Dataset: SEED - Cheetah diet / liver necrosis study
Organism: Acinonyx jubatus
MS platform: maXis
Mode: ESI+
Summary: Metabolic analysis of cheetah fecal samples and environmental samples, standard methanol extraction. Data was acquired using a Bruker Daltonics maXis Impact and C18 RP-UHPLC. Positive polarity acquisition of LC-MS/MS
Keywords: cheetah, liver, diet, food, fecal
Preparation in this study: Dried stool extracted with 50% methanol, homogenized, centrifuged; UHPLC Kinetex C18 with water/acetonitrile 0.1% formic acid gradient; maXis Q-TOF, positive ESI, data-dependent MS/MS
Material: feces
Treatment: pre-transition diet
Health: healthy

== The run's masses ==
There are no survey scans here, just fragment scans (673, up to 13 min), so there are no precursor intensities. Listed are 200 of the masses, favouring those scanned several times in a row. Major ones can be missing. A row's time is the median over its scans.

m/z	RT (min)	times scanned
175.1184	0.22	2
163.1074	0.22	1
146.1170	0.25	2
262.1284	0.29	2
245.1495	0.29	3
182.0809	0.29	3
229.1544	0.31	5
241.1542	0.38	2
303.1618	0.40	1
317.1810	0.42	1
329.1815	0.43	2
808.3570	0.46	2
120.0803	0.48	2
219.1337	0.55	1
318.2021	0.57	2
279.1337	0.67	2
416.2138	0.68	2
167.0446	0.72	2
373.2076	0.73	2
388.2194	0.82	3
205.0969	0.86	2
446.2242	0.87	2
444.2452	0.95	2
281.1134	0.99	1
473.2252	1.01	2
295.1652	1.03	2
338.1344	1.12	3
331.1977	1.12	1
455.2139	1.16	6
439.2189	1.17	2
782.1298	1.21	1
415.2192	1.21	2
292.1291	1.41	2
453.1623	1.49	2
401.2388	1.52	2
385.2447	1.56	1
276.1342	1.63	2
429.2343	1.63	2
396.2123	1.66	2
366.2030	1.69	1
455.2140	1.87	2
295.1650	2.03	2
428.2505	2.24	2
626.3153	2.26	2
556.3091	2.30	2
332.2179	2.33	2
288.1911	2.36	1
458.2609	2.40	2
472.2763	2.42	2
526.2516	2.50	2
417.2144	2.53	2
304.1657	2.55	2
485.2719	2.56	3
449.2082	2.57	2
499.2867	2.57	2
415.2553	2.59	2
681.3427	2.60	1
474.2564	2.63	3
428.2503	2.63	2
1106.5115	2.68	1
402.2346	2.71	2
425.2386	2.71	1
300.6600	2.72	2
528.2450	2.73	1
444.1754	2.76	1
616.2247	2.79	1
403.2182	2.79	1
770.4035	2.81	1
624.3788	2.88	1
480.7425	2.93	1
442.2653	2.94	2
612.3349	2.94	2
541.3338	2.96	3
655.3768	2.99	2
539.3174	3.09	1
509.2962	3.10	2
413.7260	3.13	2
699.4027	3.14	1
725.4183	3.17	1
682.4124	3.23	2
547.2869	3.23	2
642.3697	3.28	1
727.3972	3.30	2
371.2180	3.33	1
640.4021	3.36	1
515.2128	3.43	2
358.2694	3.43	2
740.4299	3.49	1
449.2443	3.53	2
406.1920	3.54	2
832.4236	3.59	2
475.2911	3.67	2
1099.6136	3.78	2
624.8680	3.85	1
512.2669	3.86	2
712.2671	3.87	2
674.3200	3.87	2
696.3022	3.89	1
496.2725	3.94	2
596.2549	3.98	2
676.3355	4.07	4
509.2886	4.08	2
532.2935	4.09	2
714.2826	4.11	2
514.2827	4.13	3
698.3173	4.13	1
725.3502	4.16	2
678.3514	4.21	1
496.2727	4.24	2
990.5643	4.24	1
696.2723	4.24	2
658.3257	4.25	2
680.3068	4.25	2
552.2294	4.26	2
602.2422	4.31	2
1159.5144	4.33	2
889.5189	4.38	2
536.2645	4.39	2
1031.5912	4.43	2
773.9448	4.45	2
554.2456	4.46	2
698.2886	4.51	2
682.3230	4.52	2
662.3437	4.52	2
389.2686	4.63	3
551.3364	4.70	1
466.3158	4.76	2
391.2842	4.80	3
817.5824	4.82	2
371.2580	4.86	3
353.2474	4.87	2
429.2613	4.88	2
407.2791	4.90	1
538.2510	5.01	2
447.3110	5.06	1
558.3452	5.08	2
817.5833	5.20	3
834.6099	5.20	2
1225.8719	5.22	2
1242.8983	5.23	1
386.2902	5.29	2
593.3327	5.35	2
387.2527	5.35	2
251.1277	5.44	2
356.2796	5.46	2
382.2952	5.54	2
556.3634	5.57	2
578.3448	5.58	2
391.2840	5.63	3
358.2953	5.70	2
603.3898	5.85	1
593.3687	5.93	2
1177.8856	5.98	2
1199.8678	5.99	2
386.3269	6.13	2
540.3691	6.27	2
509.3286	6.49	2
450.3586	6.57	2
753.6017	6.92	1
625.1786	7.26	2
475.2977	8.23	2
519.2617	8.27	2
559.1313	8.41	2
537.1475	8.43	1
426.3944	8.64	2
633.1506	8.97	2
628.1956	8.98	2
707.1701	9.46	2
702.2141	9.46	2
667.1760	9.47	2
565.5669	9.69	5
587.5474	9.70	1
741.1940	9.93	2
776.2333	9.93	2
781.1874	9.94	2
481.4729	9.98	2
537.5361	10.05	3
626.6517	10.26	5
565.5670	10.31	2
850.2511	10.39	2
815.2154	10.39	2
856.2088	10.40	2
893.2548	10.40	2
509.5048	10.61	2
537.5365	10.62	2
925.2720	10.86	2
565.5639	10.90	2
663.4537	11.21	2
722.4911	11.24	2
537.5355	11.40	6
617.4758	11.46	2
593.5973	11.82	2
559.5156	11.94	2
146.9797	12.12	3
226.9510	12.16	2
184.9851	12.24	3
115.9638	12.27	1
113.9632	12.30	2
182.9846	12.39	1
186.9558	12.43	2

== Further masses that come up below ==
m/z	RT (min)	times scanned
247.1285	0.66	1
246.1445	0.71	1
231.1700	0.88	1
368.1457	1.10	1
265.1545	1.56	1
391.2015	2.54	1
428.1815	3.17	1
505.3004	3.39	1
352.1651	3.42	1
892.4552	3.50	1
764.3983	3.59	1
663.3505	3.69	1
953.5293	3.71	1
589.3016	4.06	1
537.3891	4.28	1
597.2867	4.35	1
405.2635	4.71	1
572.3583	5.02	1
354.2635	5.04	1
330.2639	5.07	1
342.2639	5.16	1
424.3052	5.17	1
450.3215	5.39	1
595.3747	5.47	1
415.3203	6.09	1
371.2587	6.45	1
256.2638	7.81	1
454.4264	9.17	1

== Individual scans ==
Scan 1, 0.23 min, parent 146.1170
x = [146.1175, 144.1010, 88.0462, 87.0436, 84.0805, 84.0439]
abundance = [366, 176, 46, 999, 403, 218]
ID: [M]+ of C7H16NO2; best candidate, uncertain: Acetylcholine, CC(=O)OCC[N+](C)(C)C. Estimated probability 0.56.
Chance of each structure for C7H16NO2 [M]+:
Acetylcholine, CC(=O)OCC[N+](C)(C)C (0.56)
Deoxycarnitine, C[N+](C)(C)CCCC(=O)O (0.09)
something else (0.35)
Peaks:
m/z 84.0439 C4H6NO+
m/z 84.0805 C5H10N+ (C2H6O2 lost)
m/z 87.0436 C4H7O2+ (C3H9N lost)
m/z 146.1175 C7H16NO2+ precursor

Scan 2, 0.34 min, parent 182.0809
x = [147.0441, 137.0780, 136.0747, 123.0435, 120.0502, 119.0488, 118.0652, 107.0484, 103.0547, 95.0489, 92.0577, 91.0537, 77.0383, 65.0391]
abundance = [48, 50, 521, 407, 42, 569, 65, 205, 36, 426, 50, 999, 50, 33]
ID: C9H11NO3, seen as [M+H]+. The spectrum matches Tyrosine, NC(Cc1ccc(O)cc1)C(=O)O (MSI level 2).
Peaks:
m/z 65.0391 C5H5+ (C4H7NO3 lost)
m/z 77.0383 C6H5+ phenyl
m/z 91.0537 C7H7+ benzyl/tropylium
m/z 95.0489 C6H7O+ from *c1ccc(O)cc1
m/z 103.0547 C8H7+ (CH5NO3 lost)
m/z 107.0484 C7H7O+ hydroxybenzyl
m/z 118.0652 C8H8N+ (CH2O2 + H2O lost)
m/z 119.0488 C8H7O+ (CH5NO2 lost)
m/z 123.0435 C7H7O2+ (C2H5NO lost)
m/z 136.0747 C8H10NO+ tyrosine immonium
m/z 147.0441 C9H7O2+ (H2O + NH3 lost)

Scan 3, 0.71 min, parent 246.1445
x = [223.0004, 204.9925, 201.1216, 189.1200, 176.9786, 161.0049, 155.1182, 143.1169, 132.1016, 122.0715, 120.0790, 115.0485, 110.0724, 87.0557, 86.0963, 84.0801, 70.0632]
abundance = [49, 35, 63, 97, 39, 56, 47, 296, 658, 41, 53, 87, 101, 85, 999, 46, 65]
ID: [M+H]+ of C10H19N3O4; a weak lead is Gly-Gly-Leu, CC(C)CC(NC(=O)CNC(=O)CN)C(=O)O or something close to it. Estimated probability 0.60.
Peaks:
m/z 84.0801 C5H10N+ (C5H10N2O4 lost)
m/z 86.0963 C5H12N+ (C5H8N2O4 lost)
m/z 87.0557 C3H7N2O+ (C7H13NO3 lost)
m/z 122.0715 C6H8N3+
m/z 132.1016 C6H14NO2+ (C4H6N2O2 lost)
m/z 143.1169 C7H15N2O+ (C3H5NO3 lost)
m/z 155.1182 C8H15N2O+ (C2H5NO3 lost)

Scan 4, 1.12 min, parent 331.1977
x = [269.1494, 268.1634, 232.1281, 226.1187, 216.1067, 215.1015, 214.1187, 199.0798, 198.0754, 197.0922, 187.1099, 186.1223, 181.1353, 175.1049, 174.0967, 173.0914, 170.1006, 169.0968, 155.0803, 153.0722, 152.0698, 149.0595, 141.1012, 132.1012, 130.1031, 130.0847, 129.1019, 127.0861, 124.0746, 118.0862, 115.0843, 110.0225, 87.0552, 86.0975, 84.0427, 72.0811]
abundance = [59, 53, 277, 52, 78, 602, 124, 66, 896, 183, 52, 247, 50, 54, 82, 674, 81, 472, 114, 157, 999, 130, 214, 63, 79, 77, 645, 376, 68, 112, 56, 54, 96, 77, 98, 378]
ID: [M+H]+ of C14H26N4O5; a weak lead is Val-Asn-Val, CC(C)C(N)C(=O)NC(CC(N)=O)C(=O)NC(C(=O)O)C(C)C or something close to it. Estimated probability 0.51.
Chance of each structure for C14H26N4O5 [M+H]+:
Val-Asn-Val, CC(C)C(N)C(=O)NC(CC(N)=O)C(=O)NC(C(=O)O)C(C)C (0.27)
something else (0.73)
Peaks:
m/z 72.0811 C4H10N+
m/z 87.0552 C3H7N2O+
m/z 110.0225 C5H4NO2+
m/z 118.0862 C5H12NO2+
m/z 124.0746 C7H10NO+
m/z 127.0861 C6H11N2O+
m/z 129.1019 C6H13N2O+
m/z 132.1012 C6H14NO2+ (C8H13N3O3 lost)
m/z 141.1012 C7H13N2O+ (C7H14N2O4 lost)
m/z 149.0595 C9H9O2+
m/z 152.0698 C8H10NO2+ (C6H17N3O3 lost)
m/z 155.0803 C7H11N2O2+ (C7H16N2O3 lost)
m/z 169.0968 C8H13N2O2+ (C6H14N2O3 lost)
m/z 173.0914 C7H13N2O3+ (C7H14N2O2 lost)
m/z 186.1223 C8H16N3O2+ (C6H11NO3 lost)
m/z 197.0922 C9H13N2O3+ (C5H14N2O2 lost)
m/z 198.0754 C9H12NO4+ (C5H15N3O lost)
m/z 214.1187 C9H16N3O3+ (C5H11NO2 lost)
m/z 215.1015 C9H15N2O4+ (C5H12N2O lost)
m/z 226.1187 C10H16N3O3+ (C4H11NO2 lost)
m/z 232.1281 C9H18N3O4+ (C5H9NO lost)
m/z 268.1634 C13H22N3O3+ (CH5NO2 lost)
m/z 269.1494 C13H21N2O4+ (CH6N2O lost)

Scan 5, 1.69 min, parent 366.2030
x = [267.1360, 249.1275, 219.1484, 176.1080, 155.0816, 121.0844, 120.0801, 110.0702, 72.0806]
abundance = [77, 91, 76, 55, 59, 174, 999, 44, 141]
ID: [M+H]+ of C18H27N3O5; a weak lead is Thr-Phe-Val, CC(C)C(NC(=O)C(Cc1ccccc1)NC(=O)C(N)C(C)O)C(=O)O or something close to it. Estimated probability 0.52.
Peaks:
m/z 72.0806 C4H10N+
m/z 110.0702 C5H8N3+
m/z 120.0801 C8H10N+
m/z 155.0816 C7H11N2O2+
m/z 219.1484 C13H19N2O+ (C5H9NO4 lost)

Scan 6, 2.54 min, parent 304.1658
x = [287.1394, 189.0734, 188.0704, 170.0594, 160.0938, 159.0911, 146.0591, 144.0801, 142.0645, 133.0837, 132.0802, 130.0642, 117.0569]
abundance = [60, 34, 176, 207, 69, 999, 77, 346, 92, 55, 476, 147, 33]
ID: [M+H]+ of C16H21N3O3; probably tryptophylvaline, CC(C)C(NC(=O)C(N)Cc1c[nH]c2ccccc12)C(=O)O or a near isomer. Estimated probability 0.72.
Peaks:
m/z 130.0642 C9H8N+ (C7H14N2O3 lost)
m/z 132.0802 C9H10N+ (C7H12N2O3 lost)
m/z 142.0645 C10H8N+ (C6H14N2O3 lost)
m/z 144.0801 C10H10N+ (C6H12N2O3 lost)
m/z 146.0591 C9H8NO+ (C7H14N2O2 lost)
m/z 159.0911 C10H11N2+ (C6H11NO3 lost)
m/z 170.0594 C11H8NO+ (C5H14N2O2 lost)
m/z 188.0704 C11H10NO2+ (C5H12N2O lost)
m/z 287.1394 C16H19N2O3+ (NH3 lost)

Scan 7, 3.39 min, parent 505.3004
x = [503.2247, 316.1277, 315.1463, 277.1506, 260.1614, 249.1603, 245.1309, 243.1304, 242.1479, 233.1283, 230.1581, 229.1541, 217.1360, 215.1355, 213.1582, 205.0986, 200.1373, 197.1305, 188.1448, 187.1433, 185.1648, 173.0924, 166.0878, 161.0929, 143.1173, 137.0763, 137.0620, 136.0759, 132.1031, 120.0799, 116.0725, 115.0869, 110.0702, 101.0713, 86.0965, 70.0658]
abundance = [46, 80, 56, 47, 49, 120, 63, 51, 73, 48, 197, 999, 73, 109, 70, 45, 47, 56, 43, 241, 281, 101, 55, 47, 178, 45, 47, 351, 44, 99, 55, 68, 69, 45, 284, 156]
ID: [M+H]+ of C26H40N4O6; a weak lead is CCC(C)C(NC(=O)C1CCCN1C(=O)C(NC(=O)C(N)Cc1ccc(O)cc1)C(C)CC)C(=O)O or something close to it. This scan alone may not settle the call. Estimated probability 0.51.
Peaks:
m/z 70.0658 C4H8N+
m/z 86.0965 C5H12N+
m/z 101.0713 C4H9N2O+
m/z 110.0702 C5H8N3+
m/z 115.0869 C5H11N2O+
m/z 120.0799 C8H10N+
m/z 136.0759 C8H10NO+
m/z 143.1173 C7H15N2O+
m/z 173.0924 C7H13N2O3+
m/z 185.1648 C10H21N2O+
m/z 187.1433 C9H19N2O2+
m/z 213.1582 C11H21N2O2+
m/z 229.1541 C11H21N2O3+
m/z 233.1283 C13H17N2O2+
m/z 242.1479 C11H20N3O3+
m/z 245.1309 C19H17+
m/z 277.1506 C10H21N4O5+
m/z 316.1277 C16H18N3O4+ (C10H23NO2 lost)

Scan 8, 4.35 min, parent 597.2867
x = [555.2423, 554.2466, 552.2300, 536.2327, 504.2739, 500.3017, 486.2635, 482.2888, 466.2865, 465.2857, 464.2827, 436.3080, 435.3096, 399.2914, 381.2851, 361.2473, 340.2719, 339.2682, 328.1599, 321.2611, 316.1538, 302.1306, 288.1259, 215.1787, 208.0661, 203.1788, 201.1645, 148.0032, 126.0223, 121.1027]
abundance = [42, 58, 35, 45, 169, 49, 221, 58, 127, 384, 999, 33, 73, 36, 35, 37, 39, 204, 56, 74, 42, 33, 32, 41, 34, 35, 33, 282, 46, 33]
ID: [M+NH4]+ of C26H45NO9S2; probably taurodeoxycholic acid 3-sulfate, CC(CCC(=O)NCCS(=O)(=O)O)C1CCC2C3CCC4CC(OS(=O)(=O)O)CCC4(C)C3CC(O)C12C or a near isomer. Estimated probability 0.78. Class: Steroids and steroid derivatives.
Chance of each structure for C26H45NO9S2 [M+NH4]+:
taurodeoxycholic acid 3-sulfate, CC(CCC(=O)NCCS(=O)(=O)O)C1CCC2C3CCC4CC(OS(=O)(=O)O)CCC4(C)C3CC(O)C12C (0.45)
Taurochenodeoxycholic acid 3-sulfate, CC(CCC(=O)NCCS(=O)(=O)O)C1CCC2C3C(O)CC4CC(OS(=O)(=O)O)CCC4(C)C3CCC12C (0.21)
Taurochenodeoxycholic acid 7-sulfate, CC(CCC(=O)NCCS(=O)(=O)O)C1CCC2C3C(OS(=O)(=O)O)CC4CC(O)CCC4(C)C3CCC12C (0.04)
something else (0.30)
Peaks:
m/z 126.0223 C2H8NO3S+
m/z 215.1787 C16H23+
m/z 316.1538 C18H22NO4+
m/z 339.2682 C24H35O+
m/z 486.2635 C25H42O7S+•
m/z 500.3017 C26H46NO6S+ (H3NO3S lost)
m/z 504.2739 C25H44O8S+•
m/z 536.2327 C24H42NO8S2+ (C2H7NO lost)

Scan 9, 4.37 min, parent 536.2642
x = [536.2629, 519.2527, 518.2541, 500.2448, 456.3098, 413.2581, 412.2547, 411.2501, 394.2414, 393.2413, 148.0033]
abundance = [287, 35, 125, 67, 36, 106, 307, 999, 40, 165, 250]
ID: C26H43NO7S, [M+Na]+, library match (level 2). SMILES O=C1CCC2(C)C(C1)CC(O)C1C2CC(O)C2(C)C(C(C)CCC(=O)NCCS(=O)(=O)O)CCC12.
Peaks:
m/z 393.2413 C21H38NaO3S+ (C5H5NO4 lost)
m/z 394.2414 C22H36NO3S+ (C4H7NaO4 lost)
m/z 411.2501 C24H36NaO4+ (C2H7NO3S lost)
m/z 518.2541 C26H41NNaO6S+ (H2O lost)
m/z 536.2629 C26H43NNaO7S+ precursor

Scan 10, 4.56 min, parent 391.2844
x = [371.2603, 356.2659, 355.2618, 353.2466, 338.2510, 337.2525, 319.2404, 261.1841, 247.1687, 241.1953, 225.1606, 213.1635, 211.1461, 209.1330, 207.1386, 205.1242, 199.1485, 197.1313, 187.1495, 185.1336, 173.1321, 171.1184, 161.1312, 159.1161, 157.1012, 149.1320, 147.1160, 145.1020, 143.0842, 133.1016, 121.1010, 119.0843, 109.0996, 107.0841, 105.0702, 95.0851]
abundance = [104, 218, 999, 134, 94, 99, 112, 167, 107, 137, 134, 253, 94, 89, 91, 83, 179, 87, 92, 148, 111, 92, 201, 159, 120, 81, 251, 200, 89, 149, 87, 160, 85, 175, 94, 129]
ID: C24H40O5, seen as [M+H-H2O]+. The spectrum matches cholic acid, CC(CCC(=O)O)C1CCC2C3C(O)CC4CC(O)CCC4(C)C3CC(O)C12C (MSI level 2). The isomer 3a,4b,7a-trihydroxy-5b-cholanoic acid (CC(CCC(=O)O)C1CCC2C3C(O)CC4C(O)C(O)CCC4(C)C3CCC12C) fits about as well.
Peaks:
m/z 95.0851 C7H11+
m/z 105.0702 C8H9+
m/z 119.0843 C9H11+
m/z 121.1010 C9H13+
m/z 133.1016 C10H13+
m/z 143.0842 C11H11+
m/z 147.1160 C11H15+
m/z 149.1320 C11H17+
m/z 157.1012 C12H13+
m/z 159.1161 C12H15+
m/z 161.1312 C12H17+
m/z 173.1321 C13H17+
m/z 197.1313 C15H17+
m/z 199.1485 C15H19+ (C9H20O4 lost)
m/z 213.1635 C16H21+ (C8H18O4 lost)
m/z 241.1953 C18H25+ (C6H14O4 lost)
m/z 247.1687 C16H23O2+ (C8H16O2 lost)
m/z 261.1841 C17H25O2+ (C7H14O2 lost)
m/z 319.2404 C24H31+
m/z 337.2525 C24H33O+ (3 H2O lost)
m/z 355.2618 C24H35O2+ (2 H2O lost)

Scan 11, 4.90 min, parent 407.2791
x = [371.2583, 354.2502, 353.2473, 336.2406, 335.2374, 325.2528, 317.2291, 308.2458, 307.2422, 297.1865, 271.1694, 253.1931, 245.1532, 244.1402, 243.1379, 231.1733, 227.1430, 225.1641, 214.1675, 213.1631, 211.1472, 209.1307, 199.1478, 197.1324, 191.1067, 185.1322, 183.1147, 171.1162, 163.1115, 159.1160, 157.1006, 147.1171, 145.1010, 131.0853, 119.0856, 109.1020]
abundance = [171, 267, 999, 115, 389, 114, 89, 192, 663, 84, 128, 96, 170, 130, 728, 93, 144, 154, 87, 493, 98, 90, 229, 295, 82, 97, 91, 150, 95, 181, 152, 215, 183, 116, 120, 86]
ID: [M+H]+ of 3-alpha-7-beta-12-keto (C24H38O5); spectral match. CC(CCC(=O)O)C1CCC2C3C(O)CC4CC(O)CCC4(C)C3CC(=O)C12C.
Peaks:
m/z 119.0856 C9H11+
m/z 131.0853 C10H11+
m/z 145.1010 C11H13+
m/z 147.1171 C11H15+
m/z 157.1006 C12H13+
m/z 159.1160 C12H15+
m/z 163.1115 C11H15O+
m/z 171.1162 C13H15+
m/z 185.1322 C14H17+
m/z 191.1067 C12H15O2+
m/z 197.1324 C15H17+
m/z 199.1478 C15H19+
m/z 211.1472 C16H19+
m/z 213.1631 C16H21+ (C8H18O5 lost)
m/z 231.1733 C16H23O+ (C8H16O4 lost)
m/z 245.1532 C16H21O2+ (C8H18O3 lost)
m/z 307.2422 C23H31+
m/z 325.2528 C23H33O+
m/z 335.2374 C24H31O+
m/z 353.2473 C24H33O2+ (3 H2O lost)
m/z 371.2583 C24H35O3+ (2 H2O lost)

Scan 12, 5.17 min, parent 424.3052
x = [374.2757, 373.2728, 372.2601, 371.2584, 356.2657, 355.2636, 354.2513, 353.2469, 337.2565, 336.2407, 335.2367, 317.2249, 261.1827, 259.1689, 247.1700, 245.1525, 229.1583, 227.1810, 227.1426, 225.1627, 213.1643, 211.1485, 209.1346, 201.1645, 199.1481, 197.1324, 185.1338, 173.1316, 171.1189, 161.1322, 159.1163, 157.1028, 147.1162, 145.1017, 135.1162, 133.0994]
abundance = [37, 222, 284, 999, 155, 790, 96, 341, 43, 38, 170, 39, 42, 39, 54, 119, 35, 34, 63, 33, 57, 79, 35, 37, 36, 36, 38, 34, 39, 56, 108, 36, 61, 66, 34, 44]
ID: [M+NH4]+ of C24H38O5; probably 3-Dehydrocholic acid, CC(CCC(=O)O)C1CCC2C3C(O)CC4CC(=O)CCC4(C)C3CC(O)C12C or a near isomer. Estimated probability 0.82. Class: Steroids and steroid derivatives.
Chance of each structure for C24H38O5 [M+NH4]+:
3-Dehydrocholic acid, CC(CCC(=O)O)C1CCC2C3C(O)CC4CC(=O)CCC4(C)C3CC(O)C12C (0.37)
something else (0.63)
Peaks:
m/z 145.1017 C11H13+
m/z 147.1162 C11H15+
m/z 159.1163 C12H15+
m/z 161.1322 C12H17+
m/z 211.1485 C16H19+
m/z 227.1426 C16H19O+
m/z 335.2367 C24H31O+
m/z 353.2469 C24H33O2+
m/z 371.2584 C24H35O3+ (2 H2O + NH3 lost)

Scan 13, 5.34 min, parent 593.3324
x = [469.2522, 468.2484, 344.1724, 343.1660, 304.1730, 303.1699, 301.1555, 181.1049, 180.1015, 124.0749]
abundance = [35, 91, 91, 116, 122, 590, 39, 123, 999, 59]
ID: [M+H]+ of C33H44N4O6; best candidate, uncertain: Urobilinogen, CCC1=C(C)C(Cc2[nH]c(Cc3[nH]c(CC4NC(=O)C(C)=C4CC)c(C)c3CCC(=O)O)c(CCC(=O)O)c2C)NC1=O. Estimated probability 0.65. Class: Tetrapyrroles and derivatives.
Chance of each structure for C33H44N4O6 [M+H]+:
Urobilinogen, CCC1=C(C)C(Cc2[nH]c(Cc3[nH]c(CC4NC(=O)C(C)=C4CC)c(C)c3CCC(=O)O)c(CCC(=O)O)c2C)NC1=O (0.65)
CCC1=C(C)C(Cc2[nH]c(Cc3[nH]c(CC4NC(=O)C(CC)=C4C)c(C)c3CCC(=O)O)c(CCC(=O)O)c2C)NC1=O (0.06)
something else (0.29)
Peaks:
m/z 124.0749 C7H10NO+
m/z 180.1015 C10H14NO2+
m/z 303.1699 C17H23N2O3+
m/z 343.1660 C22H21N3O+•
m/z 468.2484 C26H34N3O5+ (C7H11NO lost)

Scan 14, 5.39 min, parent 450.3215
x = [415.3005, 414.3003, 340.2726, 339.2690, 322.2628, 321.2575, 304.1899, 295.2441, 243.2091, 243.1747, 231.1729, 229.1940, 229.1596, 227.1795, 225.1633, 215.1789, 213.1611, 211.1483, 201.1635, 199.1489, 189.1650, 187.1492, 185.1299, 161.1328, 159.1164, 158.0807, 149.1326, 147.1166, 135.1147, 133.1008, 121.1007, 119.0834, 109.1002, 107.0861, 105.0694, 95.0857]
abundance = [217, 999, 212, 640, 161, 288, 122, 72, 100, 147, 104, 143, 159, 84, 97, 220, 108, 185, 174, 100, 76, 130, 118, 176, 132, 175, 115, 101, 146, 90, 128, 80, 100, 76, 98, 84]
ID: [M+H]+ of C26H43NO5, probably Glycoursodeoxycholic acid, CC(CCC(=O)NCC(=O)O)C1CCC2C3C(O)CC4CC(O)CCC4(C)C3CCC12C. Estimated probability 0.81.
Chance of each structure for C26H43NO5 [M+H]+:
Glycoursodeoxycholic acid, CC(CCC(=O)NCC(=O)O)C1CCC2C3C(O)CC4CC(O)CCC4(C)C3CCC12C (0.81)
glycodeoxycholic acid, CC(CCC(=O)NCC(=O)O)C1CCC2C3CCC4CC(O)CCC4(C)C3CC(O)C12C (0.03)
something else (0.16)
Peaks:
m/z 95.0857 C7H11+
m/z 105.0694 C8H9+
m/z 107.0861 C8H11+
m/z 109.1002 C8H13+
m/z 121.1007 C9H13+
m/z 133.1008 C10H13+
m/z 147.1166 C11H15+
m/z 149.1326 C11H17+
m/z 158.0807 C7H12NO3+ from *C(C)CCC(=O)NCC(=O)O
m/z 159.1164 C12H15+
m/z 161.1328 C12H17+
m/z 201.1635 C15H21+
m/z 211.1483 C16H19+
m/z 215.1789 C16H23+
m/z 225.1633 C17H21+
m/z 227.1795 C17H23+
m/z 229.1940 C17H25+
m/z 231.1729 C16H23O+
m/z 243.1747 C17H23O+
m/z 243.2091 C18H27+
m/z 304.1899 C18H26NO3+ (C8H18O2 lost)
m/z 321.2575 C24H33+
m/z 414.3003 C26H40NO3+ (2 H2O lost)

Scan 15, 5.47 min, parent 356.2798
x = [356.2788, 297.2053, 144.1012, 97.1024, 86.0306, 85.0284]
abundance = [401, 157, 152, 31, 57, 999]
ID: acylcarnitine; CAR 13:1; C20H37NO4; [M+H]+. Double-bond position and branching are not determined.
Peaks:
m/z 85.0284 C4H5O2+
m/z 144.1012 C7H14NO2+
m/z 297.2053 C17H29O4+ (C3H9N lost)
m/z 356.2788 C20H38NO4+ precursor

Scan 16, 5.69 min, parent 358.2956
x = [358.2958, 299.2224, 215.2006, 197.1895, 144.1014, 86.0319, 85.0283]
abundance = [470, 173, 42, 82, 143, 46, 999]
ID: Level 3: CAR 13:0 | C20H39NO4 | [M+H]+.
Peaks:
m/z 85.0283 C4H5O2+
m/z 144.1014 C7H14NO2+
m/z 197.1895 C13H25O+ (C7H15NO3 lost)
m/z 215.2006 C13H27O2+ (C7H13NO2 lost)
m/z 358.2958 C20H40NO4+ precursor

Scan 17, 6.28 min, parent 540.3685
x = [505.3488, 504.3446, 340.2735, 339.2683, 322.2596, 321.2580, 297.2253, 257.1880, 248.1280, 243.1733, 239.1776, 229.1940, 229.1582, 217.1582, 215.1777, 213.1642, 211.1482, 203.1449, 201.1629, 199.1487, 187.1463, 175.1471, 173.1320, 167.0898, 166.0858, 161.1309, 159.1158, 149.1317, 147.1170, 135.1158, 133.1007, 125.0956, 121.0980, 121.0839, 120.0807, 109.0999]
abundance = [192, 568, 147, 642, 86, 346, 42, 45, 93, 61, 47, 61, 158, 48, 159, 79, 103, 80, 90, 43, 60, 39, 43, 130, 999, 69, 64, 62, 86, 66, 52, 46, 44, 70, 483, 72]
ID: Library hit: Phe-DCA; C33H49NO5; [M+H]+; CC(CCC(=O)NC(Cc1ccccc1)C(=O)O)C1CCC2C3CCC4CC(O)CCC4(C)C3CC(O)C12C. Alternative with the same formula: Phenylalanine conjugated chenodeoxycholic acid (CC(CCC(=O)NC(Cc1ccccc1)C(=O)O)C1CCC2C3C(O)CC4CC(O)CCC4(C)C3CCC12C).
Peaks:
m/z 109.0999 C8H13+
m/z 120.0807 C8H10N+
m/z 133.1007 C10H13+
m/z 135.1158 C10H15+
m/z 147.1170 C11H15+
m/z 149.1317 C11H17+
m/z 159.1158 C12H15+
m/z 166.0858 C9H12NO2+
m/z 173.1320 C13H17+
m/z 175.1471 C13H19+
m/z 201.1629 C15H21+
m/z 211.1482 C16H19+
m/z 213.1642 C16H21+
m/z 229.1582 C16H21O+
m/z 229.1940 C17H25+
m/z 239.1776 C18H23+
m/z 243.1733 C17H23O+
m/z 248.1280 C14H18NO3+
m/z 257.1880 C18H25O+
m/z 321.2580 C24H33+
m/z 339.2683 C24H35O+
m/z 504.3446 C33H46NO3+ (2 H2O lost)

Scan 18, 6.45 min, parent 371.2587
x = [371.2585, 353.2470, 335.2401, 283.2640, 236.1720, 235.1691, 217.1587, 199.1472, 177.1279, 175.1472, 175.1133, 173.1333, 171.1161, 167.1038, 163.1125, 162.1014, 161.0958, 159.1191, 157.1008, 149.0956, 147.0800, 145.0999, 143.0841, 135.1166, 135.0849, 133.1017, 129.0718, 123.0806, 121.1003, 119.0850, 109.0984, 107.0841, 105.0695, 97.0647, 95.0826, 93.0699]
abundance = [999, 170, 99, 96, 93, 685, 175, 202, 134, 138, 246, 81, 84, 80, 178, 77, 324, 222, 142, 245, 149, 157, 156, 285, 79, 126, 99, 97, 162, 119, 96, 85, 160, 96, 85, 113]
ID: [M+H]+ of C24H34O3, probably 3-oxochola-4,6-dien-24-oate, CC(CCC(=O)O)C1CCC2C3C=CC4=CC(=O)CCC4(C)C3CCC12C. Estimated probability 0.84. Class: Steroids and steroid derivatives.
Chance of each structure for C24H34O3 [M+H]+:
3-oxochola-4,6-dien-24-oate, CC(CCC(=O)O)C1CCC2C3C=CC4=CC(=O)CCC4(C)C3CCC12C (0.84)
C=CCC1CC2=CC(=O)CCC2(C)C2CCC3(C)C(CC(=O)O)CCC3C12 (0.03)
something else (0.13)
Peaks:
m/z 93.0699 C7H9+
m/z 97.0647 C6H9O+
m/z 105.0695 C8H9+
m/z 119.0850 C9H11+
m/z 121.1003 C9H13+
m/z 123.0806 C8H11O+
m/z 133.1017 C10H13+
m/z 135.1166 C10H15+
m/z 143.0841 C11H11+
m/z 145.0999 C11H13+
m/z 147.0800 C10H11O+
m/z 149.0956 C10H13O+
m/z 157.1008 C12H13+
m/z 161.0958 C11H13O+
m/z 171.1161 C13H15+
m/z 175.1472 C13H19+ (C11H16O3 lost)
m/z 199.1472 C15H19+ (C9H16O3 lost)
m/z 217.1587 C15H21O+ (C9H14O2 lost)
m/z 235.1691 C15H23O2+ (C9H12O lost)
m/z 353.2470 C24H33O2+ (H2O lost)
m/z 371.2585 C24H35O3+ precursor

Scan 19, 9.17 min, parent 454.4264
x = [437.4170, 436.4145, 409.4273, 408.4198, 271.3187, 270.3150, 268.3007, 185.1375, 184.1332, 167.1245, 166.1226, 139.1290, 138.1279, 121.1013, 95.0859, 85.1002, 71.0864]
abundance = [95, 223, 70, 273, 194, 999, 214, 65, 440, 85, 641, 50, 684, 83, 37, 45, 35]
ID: [M+H]+ of C28H55NO3; a weak lead is 10-(octadecylamino)-10-oxodecanoic acid, CCCCCCCCCCCCCCCCCCNC(=O)CCCCCCCCC(=O)O or something close to it. Estimated probability 0.69. Class: Fatty Acyls.
Peaks:
m/z 85.1002 C6H13+
m/z 121.1013 C9H13+
m/z 138.1279 C9H16N+
m/z 166.1226 C10H16NO+
m/z 184.1332 C10H18NO2+
m/z 270.3150 C18H40N+ (C10H16O3 lost)
m/z 408.4198 C27H54NO+ (CH2O2 lost)
m/z 436.4145 C28H54NO2+ (H2O lost)

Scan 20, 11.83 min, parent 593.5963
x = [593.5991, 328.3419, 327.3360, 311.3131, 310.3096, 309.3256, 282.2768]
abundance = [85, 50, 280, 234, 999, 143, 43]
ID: [M+H]+ of C38H76N2O2; probably CCCCCCCCCCCCCCCCCC(=O)NCCNC(=O)CCCCCCCCCCCCCCCCC or a near isomer. Estimated probability 0.75.
Peaks:
m/z 309.3256 C20H41N2+
m/z 310.3096 C20H40NO+
m/z 327.3360 C20H43N2O+
m/z 593.5991 C38H77N2O2+ precursor

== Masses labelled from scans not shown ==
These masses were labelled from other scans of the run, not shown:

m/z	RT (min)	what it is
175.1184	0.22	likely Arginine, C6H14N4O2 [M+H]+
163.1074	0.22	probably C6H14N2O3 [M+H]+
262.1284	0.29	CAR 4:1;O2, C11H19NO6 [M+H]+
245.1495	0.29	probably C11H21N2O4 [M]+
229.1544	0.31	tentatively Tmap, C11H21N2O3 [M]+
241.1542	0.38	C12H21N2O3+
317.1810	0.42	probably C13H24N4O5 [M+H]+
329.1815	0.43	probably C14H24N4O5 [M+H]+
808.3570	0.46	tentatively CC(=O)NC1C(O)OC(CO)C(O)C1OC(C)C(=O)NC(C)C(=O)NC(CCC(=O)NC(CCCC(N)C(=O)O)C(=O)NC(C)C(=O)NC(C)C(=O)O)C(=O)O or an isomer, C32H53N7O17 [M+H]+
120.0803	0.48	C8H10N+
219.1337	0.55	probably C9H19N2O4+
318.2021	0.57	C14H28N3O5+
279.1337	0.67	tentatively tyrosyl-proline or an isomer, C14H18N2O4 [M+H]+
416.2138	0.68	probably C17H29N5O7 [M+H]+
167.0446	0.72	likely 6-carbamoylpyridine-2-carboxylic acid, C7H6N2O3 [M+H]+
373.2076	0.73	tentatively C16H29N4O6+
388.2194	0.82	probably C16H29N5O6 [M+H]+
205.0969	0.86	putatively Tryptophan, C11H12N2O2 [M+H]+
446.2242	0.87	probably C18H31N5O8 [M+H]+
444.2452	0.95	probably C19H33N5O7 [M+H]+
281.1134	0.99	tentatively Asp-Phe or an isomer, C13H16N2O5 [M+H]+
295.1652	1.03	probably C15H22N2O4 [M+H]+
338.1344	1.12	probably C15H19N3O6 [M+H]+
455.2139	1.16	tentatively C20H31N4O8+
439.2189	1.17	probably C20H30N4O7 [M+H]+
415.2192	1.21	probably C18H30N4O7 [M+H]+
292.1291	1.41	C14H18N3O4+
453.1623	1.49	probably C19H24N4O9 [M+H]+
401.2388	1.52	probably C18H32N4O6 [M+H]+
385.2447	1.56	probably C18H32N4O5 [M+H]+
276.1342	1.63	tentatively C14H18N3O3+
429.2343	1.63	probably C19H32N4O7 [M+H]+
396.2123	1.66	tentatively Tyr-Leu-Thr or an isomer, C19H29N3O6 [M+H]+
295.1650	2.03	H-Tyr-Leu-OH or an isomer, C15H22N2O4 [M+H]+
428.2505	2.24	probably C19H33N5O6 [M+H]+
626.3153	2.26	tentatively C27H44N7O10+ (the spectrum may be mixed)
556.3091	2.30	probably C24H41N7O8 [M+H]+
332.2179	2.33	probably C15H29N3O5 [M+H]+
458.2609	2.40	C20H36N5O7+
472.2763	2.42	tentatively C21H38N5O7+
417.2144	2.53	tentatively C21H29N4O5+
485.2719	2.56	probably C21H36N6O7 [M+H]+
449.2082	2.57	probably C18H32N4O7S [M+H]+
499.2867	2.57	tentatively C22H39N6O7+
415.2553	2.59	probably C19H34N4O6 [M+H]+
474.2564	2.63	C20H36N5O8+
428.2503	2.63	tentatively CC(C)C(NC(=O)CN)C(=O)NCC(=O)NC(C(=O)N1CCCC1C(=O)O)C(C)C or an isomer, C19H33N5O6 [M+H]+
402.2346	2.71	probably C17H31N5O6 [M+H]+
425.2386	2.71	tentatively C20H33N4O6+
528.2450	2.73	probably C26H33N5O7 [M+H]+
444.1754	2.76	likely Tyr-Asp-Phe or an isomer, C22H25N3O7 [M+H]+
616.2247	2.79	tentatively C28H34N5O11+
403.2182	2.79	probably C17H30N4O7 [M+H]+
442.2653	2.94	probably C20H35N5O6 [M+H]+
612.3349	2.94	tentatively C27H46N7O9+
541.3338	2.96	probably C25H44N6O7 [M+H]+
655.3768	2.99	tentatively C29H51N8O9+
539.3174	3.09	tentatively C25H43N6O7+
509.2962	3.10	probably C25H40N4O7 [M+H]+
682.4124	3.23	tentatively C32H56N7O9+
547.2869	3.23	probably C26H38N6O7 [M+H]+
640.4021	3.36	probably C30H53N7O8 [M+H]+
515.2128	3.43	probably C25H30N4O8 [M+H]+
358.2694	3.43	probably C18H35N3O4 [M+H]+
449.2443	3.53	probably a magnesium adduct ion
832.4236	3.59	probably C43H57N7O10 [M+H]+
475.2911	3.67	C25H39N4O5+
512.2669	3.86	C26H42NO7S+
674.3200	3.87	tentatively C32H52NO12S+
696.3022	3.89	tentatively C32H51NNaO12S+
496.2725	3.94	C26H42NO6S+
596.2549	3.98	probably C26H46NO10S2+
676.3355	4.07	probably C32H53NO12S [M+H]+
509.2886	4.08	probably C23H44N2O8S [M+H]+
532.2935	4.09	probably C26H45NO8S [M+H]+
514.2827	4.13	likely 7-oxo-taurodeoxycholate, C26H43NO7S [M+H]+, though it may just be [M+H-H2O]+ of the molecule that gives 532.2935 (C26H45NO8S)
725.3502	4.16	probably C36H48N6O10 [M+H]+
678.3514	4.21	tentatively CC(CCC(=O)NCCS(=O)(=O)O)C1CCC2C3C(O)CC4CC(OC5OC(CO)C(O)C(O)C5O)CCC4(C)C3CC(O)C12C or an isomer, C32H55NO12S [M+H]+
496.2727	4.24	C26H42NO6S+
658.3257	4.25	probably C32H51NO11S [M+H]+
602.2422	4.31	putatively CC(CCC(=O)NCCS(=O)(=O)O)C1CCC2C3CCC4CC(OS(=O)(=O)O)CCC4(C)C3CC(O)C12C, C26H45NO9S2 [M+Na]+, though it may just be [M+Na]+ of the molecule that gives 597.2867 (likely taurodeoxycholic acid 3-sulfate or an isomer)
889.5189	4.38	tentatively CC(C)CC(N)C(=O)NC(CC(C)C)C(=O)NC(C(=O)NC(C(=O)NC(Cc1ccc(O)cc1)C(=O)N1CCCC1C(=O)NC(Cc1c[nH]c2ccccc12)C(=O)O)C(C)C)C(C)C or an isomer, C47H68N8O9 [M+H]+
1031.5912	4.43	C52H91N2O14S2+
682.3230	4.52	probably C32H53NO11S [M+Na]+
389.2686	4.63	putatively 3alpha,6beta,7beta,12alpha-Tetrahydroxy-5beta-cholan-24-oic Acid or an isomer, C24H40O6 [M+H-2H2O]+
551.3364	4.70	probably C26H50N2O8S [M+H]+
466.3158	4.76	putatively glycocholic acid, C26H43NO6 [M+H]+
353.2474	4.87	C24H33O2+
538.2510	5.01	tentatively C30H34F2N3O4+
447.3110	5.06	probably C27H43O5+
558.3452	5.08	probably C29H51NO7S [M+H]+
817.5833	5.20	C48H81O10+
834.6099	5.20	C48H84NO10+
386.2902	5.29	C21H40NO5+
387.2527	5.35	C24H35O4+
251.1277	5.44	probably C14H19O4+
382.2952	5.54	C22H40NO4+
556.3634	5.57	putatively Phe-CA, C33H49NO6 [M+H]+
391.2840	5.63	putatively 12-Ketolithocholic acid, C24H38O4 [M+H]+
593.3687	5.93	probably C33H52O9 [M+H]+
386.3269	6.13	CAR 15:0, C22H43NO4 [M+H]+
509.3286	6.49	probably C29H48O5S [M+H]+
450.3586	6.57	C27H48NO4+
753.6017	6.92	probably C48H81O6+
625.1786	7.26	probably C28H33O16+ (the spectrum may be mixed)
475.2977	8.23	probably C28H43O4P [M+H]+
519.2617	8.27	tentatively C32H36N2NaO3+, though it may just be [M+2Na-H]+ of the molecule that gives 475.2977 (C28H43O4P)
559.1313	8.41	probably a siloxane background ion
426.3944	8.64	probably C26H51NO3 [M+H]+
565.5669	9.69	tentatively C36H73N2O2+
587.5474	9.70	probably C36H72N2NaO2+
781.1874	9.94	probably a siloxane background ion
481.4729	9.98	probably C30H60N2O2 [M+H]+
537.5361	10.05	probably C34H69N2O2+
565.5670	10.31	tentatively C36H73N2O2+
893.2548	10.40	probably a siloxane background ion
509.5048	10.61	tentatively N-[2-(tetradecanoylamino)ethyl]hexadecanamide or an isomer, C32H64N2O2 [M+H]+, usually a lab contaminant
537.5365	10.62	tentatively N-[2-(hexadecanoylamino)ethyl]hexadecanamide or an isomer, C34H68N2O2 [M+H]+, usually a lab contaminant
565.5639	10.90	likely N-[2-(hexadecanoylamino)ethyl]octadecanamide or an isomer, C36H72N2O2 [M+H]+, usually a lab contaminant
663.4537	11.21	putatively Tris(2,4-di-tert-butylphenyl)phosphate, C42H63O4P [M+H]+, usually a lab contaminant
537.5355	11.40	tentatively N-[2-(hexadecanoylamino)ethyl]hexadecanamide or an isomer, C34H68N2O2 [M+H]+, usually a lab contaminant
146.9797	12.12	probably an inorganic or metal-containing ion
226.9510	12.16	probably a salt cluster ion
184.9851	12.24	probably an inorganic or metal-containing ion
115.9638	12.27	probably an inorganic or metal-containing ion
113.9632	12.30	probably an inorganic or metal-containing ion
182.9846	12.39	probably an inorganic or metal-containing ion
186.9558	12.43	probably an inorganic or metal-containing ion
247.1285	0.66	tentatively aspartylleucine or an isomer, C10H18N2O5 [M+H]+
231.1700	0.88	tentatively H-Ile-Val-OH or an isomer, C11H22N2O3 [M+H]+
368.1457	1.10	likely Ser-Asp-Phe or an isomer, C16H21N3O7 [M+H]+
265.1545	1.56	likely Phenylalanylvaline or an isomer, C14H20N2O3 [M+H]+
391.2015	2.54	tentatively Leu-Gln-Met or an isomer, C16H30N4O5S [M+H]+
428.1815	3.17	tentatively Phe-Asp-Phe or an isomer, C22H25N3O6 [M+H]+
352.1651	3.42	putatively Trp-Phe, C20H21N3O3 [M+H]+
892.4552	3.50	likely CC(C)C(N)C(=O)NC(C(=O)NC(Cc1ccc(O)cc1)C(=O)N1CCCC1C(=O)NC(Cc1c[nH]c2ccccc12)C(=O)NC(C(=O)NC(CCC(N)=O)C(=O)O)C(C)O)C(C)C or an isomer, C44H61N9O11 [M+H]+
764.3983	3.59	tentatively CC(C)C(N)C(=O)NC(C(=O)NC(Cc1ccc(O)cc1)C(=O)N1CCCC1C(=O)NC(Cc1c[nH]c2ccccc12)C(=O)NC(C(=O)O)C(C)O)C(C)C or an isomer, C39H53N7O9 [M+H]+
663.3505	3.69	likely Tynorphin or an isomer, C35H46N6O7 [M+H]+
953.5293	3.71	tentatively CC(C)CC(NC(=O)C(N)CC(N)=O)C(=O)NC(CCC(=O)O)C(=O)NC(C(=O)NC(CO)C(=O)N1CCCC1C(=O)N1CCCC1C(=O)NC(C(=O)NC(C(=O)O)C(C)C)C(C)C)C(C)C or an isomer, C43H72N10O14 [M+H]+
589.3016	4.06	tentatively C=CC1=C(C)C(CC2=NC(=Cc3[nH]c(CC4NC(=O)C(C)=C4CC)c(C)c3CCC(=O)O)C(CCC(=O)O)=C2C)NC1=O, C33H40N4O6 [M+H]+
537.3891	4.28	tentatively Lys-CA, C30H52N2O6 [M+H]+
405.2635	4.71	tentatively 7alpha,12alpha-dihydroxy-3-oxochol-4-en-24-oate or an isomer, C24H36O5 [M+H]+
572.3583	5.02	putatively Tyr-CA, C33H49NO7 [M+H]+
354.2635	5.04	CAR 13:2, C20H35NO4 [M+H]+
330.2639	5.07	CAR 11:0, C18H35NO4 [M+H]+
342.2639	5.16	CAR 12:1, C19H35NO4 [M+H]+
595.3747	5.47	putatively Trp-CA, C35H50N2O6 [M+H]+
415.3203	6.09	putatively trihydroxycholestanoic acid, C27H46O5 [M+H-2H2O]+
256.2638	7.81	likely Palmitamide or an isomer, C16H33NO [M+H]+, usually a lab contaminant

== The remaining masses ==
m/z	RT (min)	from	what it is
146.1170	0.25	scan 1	tentatively Acetylcholine, C7H16NO2 [M]+
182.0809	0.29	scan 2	putatively Tyrosine, C9H11NO3 [M+H]+
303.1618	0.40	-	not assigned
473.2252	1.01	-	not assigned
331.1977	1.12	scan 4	tentatively Val-Asn-Val or an isomer, C14H26N4O5 [M+H]+
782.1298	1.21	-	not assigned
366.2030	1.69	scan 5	tentatively Thr-Phe-Val or an isomer, C18H27N3O5 [M+H]+
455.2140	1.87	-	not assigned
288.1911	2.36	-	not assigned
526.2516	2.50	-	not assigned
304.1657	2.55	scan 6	likely tryptophylvaline or an isomer, C16H21N3O3 [M+H]+
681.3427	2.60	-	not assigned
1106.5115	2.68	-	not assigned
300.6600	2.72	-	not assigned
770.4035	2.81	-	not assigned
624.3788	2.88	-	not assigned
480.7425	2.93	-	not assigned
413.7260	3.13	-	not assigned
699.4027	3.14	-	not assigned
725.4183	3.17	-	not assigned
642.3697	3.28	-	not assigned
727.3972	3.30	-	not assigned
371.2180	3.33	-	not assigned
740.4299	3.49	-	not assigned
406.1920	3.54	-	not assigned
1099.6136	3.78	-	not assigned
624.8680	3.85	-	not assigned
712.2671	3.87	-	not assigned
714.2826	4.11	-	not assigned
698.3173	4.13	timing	probably [M+Na]+ of the molecule that gives 676.3355 (C32H53NO12S)
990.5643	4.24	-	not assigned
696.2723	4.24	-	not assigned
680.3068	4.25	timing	probably [M+Na]+ of the molecule that gives 658.3257 (C32H51NO11S)
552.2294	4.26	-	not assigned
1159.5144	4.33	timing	probably [2M+H]+ of the molecule that gives 597.2867 (likely taurodeoxycholic acid 3-sulfate or an isomer)
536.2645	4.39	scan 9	putatively CC(CCC(=O)NCCS(=O)(=O)O)C1CCC2C3C(O)CC4CC(=O)CCC4(C)C3CC(O)C12C, C26H43NO7S [M+Na]+
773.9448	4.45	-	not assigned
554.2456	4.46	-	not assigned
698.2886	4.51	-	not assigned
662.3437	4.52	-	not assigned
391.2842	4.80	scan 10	putatively cholic acid or an isomer, C24H40O5 [M+H-H2O]+
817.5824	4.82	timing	probably [2M+H]+ of the molecule that gives 391.2842 (putatively cholic acid or an isomer)
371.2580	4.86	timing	probably [M+H-2H2O]+ of the molecule that gives 407.2791 (putatively 3-alpha-7-beta-12-keto)
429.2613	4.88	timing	probably [M+Na]+ of the molecule that gives 407.2791 (putatively 3-alpha-7-beta-12-keto)
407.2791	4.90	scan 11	putatively 3-alpha-7-beta-12-keto, C24H38O5 [M+H]+
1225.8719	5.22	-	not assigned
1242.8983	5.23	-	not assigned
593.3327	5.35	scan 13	tentatively Urobilinogen, C33H44N4O6 [M+H]+
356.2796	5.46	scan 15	CAR 13:1, C20H37NO4 [M+H]+
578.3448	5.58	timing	probably [M+Na]+ of the molecule that gives 556.3634 (putatively Phe-CA)
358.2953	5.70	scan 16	CAR 13:0, C20H39NO4 [M+H]+
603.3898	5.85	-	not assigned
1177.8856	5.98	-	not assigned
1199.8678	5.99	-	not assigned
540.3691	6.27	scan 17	putatively Phe-DCA or an isomer, C33H49NO5 [M+H]+
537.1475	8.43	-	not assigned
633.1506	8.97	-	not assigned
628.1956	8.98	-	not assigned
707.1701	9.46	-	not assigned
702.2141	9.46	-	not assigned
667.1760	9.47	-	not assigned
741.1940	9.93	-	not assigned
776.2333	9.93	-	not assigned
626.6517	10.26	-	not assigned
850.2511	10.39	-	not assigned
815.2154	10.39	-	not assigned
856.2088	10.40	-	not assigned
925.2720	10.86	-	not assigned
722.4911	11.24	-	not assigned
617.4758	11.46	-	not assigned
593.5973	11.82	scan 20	likely CCCCCCCCCCCCCCCCCC(=O)NCCNC(=O)CCCCCCCCCCCCCCCCC or an isomer, C38H76N2O2 [M+H]+, usually a lab contaminant
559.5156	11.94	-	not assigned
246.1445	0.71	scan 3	tentatively Gly-Gly-Leu or an isomer, C10H19N3O4 [M+H]+
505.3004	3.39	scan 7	tentatively CCC(C)C(NC(=O)C1CCCN1C(=O)C(NC(=O)C(N)Cc1ccc(O)cc1)C(C)CC)C(=O)O or an isomer, C26H40N4O6 [M+H]+
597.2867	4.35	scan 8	likely taurodeoxycholic acid 3-sulfate or an isomer, C26H45NO9S2 [M+NH4]+
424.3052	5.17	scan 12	likely 3-Dehydrocholic acid or an isomer, C24H38O5 [M+NH4]+
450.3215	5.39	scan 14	likely Glycoursodeoxycholic acid, C26H43NO5 [M+H]+
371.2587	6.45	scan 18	likely 3-oxochola-4,6-dien-24-oate, C24H34O3 [M+H]+
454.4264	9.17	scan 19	tentatively 10-(octadecylamino)-10-oxodecanoic acid or an isomer, C28H55NO3 [M+H]+, usually a lab contaminant

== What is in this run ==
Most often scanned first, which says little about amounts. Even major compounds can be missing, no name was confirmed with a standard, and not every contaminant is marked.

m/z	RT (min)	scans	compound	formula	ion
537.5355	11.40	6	tentatively N-[2-(hexadecanoylamino)ethyl]hexadecanamide or an isomer, usually a lab contaminant	C34H68N2O2	[M+H]+
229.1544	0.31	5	tentatively Tmap	C11H21N2O3	[M]+
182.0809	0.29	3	putatively Tyrosine	C9H11NO3	[M+H]+
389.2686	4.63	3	putatively 3alpha,6beta,7beta,12alpha-Tetrahydroxy-5beta-cholan-24-oic Acid or an isomer	C24H40O6	[M+H-2H2O]+
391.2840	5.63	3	putatively 12-Ketolithocholic acid	C24H38O4	[M+H]+
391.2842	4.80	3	putatively cholic acid or an isomer	C24H40O5	[M+H-H2O]+
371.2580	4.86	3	putatively 3-alpha-7-beta-12-keto	C24H38O5	probably [M+H-2H2O]+
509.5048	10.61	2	tentatively N-[2-(tetradecanoylamino)ethyl]hexadecanamide or an isomer, usually a lab contaminant	C32H64N2O2	[M+H]+
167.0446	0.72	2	likely 6-carbamoylpyridine-2-carboxylic acid	C7H6N2O3	[M+H]+
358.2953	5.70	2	CAR 13:0	C20H39NO4	[M+H]+
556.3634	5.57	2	putatively Phe-CA	C33H49NO6	[M+H]+
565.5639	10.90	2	likely N-[2-(hexadecanoylamino)ethyl]octadecanamide or an isomer, usually a lab contaminant	C36H72N2O2	[M+H]+
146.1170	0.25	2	tentatively Acetylcholine	C7H16NO2	[M]+
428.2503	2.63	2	tentatively CC(C)C(NC(=O)CN)C(=O)NCC(=O)NC(C(=O)N1CCCC1C(=O)O)C(C)C or an isomer	C19H33N5O6	[M+H]+
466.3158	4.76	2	putatively glycocholic acid	C26H43NO6	[M+H]+
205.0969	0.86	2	putatively Tryptophan	C11H12N2O2	[M+H]+
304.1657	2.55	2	likely tryptophylvaline or an isomer	C16H21N3O3	[M+H]+
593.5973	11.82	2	likely CCCCCCCCCCCCCCCCCC(=O)NCCNC(=O)CCCCCCCCCCCCCCCCC or an isomer, usually a lab contaminant	C38H76N2O2	[M+H]+
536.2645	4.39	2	putatively CC(CCC(=O)NCCS(=O)(=O)O)C1CCC2C3C(O)CC4CC(=O)CCC4(C)C3CC(O)C12C	C26H43NO7S	[M+Na]+
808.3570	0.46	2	tentatively CC(=O)NC1C(O)OC(CO)C(O)C1OC(C)C(=O)NC(C)C(=O)NC(CCC(=O)NC(CCCC(N)C(=O)O)C(=O)NC(C)C(=O)NC(C)C(=O)O)C(=O)O or an isomer	C32H53N7O17	[M+H]+
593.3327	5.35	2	tentatively Urobilinogen	C33H44N4O6	[M+H]+
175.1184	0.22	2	likely Arginine	C6H14N4O2	[M+H]+
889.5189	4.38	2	tentatively CC(C)CC(N)C(=O)NC(CC(C)C)C(=O)NC(C(=O)NC(C(=O)NC(Cc1ccc(O)cc1)C(=O)N1CCCC1C(=O)NC(Cc1c[nH]c2ccccc12)C(=O)O)C(C)C)C(C)C or an isomer	C47H68N8O9	[M+H]+
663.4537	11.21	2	putatively Tris(2,4-di-tert-butylphenyl)phosphate, usually a lab contaminant	C42H63O4P	[M+H]+
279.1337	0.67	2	tentatively tyrosyl-proline or an isomer	C14H18N2O4	[M+H]+
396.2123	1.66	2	tentatively Tyr-Leu-Thr or an isomer	C19H29N3O6	[M+H]+
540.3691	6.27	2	putatively Phe-DCA or an isomer	C33H49NO5	[M+H]+
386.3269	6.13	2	CAR 15:0	C22H43NO4	[M+H]+
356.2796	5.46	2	CAR 13:1	C20H37NO4	[M+H]+
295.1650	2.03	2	H-Tyr-Leu-OH or an isomer	C15H22N2O4	[M+H]+
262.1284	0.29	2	CAR 4:1;O2	C11H19NO6	[M+H]+
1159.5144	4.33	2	likely taurodeoxycholic acid 3-sulfate or an isomer	C26H45NO9S2	probably [2M+H]+
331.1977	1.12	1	tentatively Val-Asn-Val or an isomer	C14H26N4O5	[M+H]+
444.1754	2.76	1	likely Tyr-Asp-Phe or an isomer	C22H25N3O7	[M+H]+
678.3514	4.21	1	tentatively CC(CCC(=O)NCCS(=O)(=O)O)C1CCC2C3C(O)CC4CC(OC5OC(CO)C(O)C(O)C5O)CCC4(C)C3CC(O)C12C or an isomer	C32H55NO12S	[M+H]+
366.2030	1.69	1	tentatively Thr-Phe-Val or an isomer	C18H27N3O5	[M+H]+
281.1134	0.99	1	tentatively Asp-Phe or an isomer	C13H16N2O5	[M+H]+
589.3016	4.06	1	tentatively C=CC1=C(C)C(CC2=NC(=Cc3[nH]c(CC4NC(=O)C(C)=C4CC)c(C)c3CCC(=O)O)C(CCC(=O)O)=C2C)NC1=O	C33H40N4O6	[M+H]+
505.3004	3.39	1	tentatively CCC(C)C(NC(=O)C1CCCN1C(=O)C(NC(=O)C(N)Cc1ccc(O)cc1)C(C)CC)C(=O)O or an isomer	C26H40N4O6	[M+H]+
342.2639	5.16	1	CAR 12:1	C19H35NO4	[M+H]+
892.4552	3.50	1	likely CC(C)C(N)C(=O)NC(C(=O)NC(Cc1ccc(O)cc1)C(=O)N1CCCC1C(=O)NC(Cc1c[nH]c2ccccc12)C(=O)NC(C(=O)NC(CCC(N)=O)C(=O)O)C(C)O)C(C)C or an isomer	C44H61N9O11	[M+H]+
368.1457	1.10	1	likely Ser-Asp-Phe or an isomer	C16H21N3O7	[M+H]+
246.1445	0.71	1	tentatively Gly-Gly-Leu or an isomer	C10H19N3O4	[M+H]+
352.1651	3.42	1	putatively Trp-Phe	C20H21N3O3	[M+H]+
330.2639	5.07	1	CAR 11:0	C18H35NO4	[M+H]+
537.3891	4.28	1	tentatively Lys-CA	C30H52N2O6	[M+H]+
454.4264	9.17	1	tentatively 10-(octadecylamino)-10-oxodecanoic acid or an isomer, usually a lab contaminant	C28H55NO3	[M+H]+
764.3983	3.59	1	tentatively CC(C)C(N)C(=O)NC(C(=O)NC(Cc1ccc(O)cc1)C(=O)N1CCCC1C(=O)NC(Cc1c[nH]c2ccccc12)C(=O)NC(C(=O)O)C(C)O)C(C)C or an isomer	C39H53N7O9	[M+H]+
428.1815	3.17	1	tentatively Phe-Asp-Phe or an isomer	C22H25N3O6	[M+H]+
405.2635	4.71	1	tentatively 7alpha,12alpha-dihydroxy-3-oxochol-4-en-24-oate or an isomer	C24H36O5	[M+H]+
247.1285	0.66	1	tentatively aspartylleucine or an isomer	C10H18N2O5	[M+H]+
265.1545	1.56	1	likely Phenylalanylvaline or an isomer	C14H20N2O3	[M+H]+
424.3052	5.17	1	likely 3-Dehydrocholic acid or an isomer	C24H38O5	[M+NH4]+
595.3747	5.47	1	putatively Trp-CA	C35H50N2O6	[M+H]+
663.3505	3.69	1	likely Tynorphin or an isomer	C35H46N6O7	[M+H]+
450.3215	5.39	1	likely Glycoursodeoxycholic acid	C26H43NO5	[M+H]+
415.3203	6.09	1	putatively trihydroxycholestanoic acid	C27H46O5	[M+H-2H2O]+
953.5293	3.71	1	tentatively CC(C)CC(NC(=O)C(N)CC(N)=O)C(=O)NC(CCC(=O)O)C(=O)NC(C(=O)NC(CO)C(=O)N1CCCC1C(=O)N1CCCC1C(=O)NC(C(=O)NC(C(=O)O)C(C)C)C(C)C)C(C)C or an isomer	C43H72N10O14	[M+H]+
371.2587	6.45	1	likely 3-oxochola-4,6-dien-24-oate	C24H34O3	[M+H]+
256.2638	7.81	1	likely Palmitamide or an isomer, usually a lab contaminant	C16H33NO	[M+H]+
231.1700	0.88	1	tentatively H-Ile-Val-OH or an isomer	C11H22N2O3	[M+H]+
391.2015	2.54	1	tentatively Leu-Gln-Met or an isomer	C16H30N4O5S	[M+H]+
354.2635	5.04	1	CAR 13:2	C20H35NO4	[M+H]+
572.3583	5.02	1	putatively Tyr-CA	C33H49NO7	[M+H]+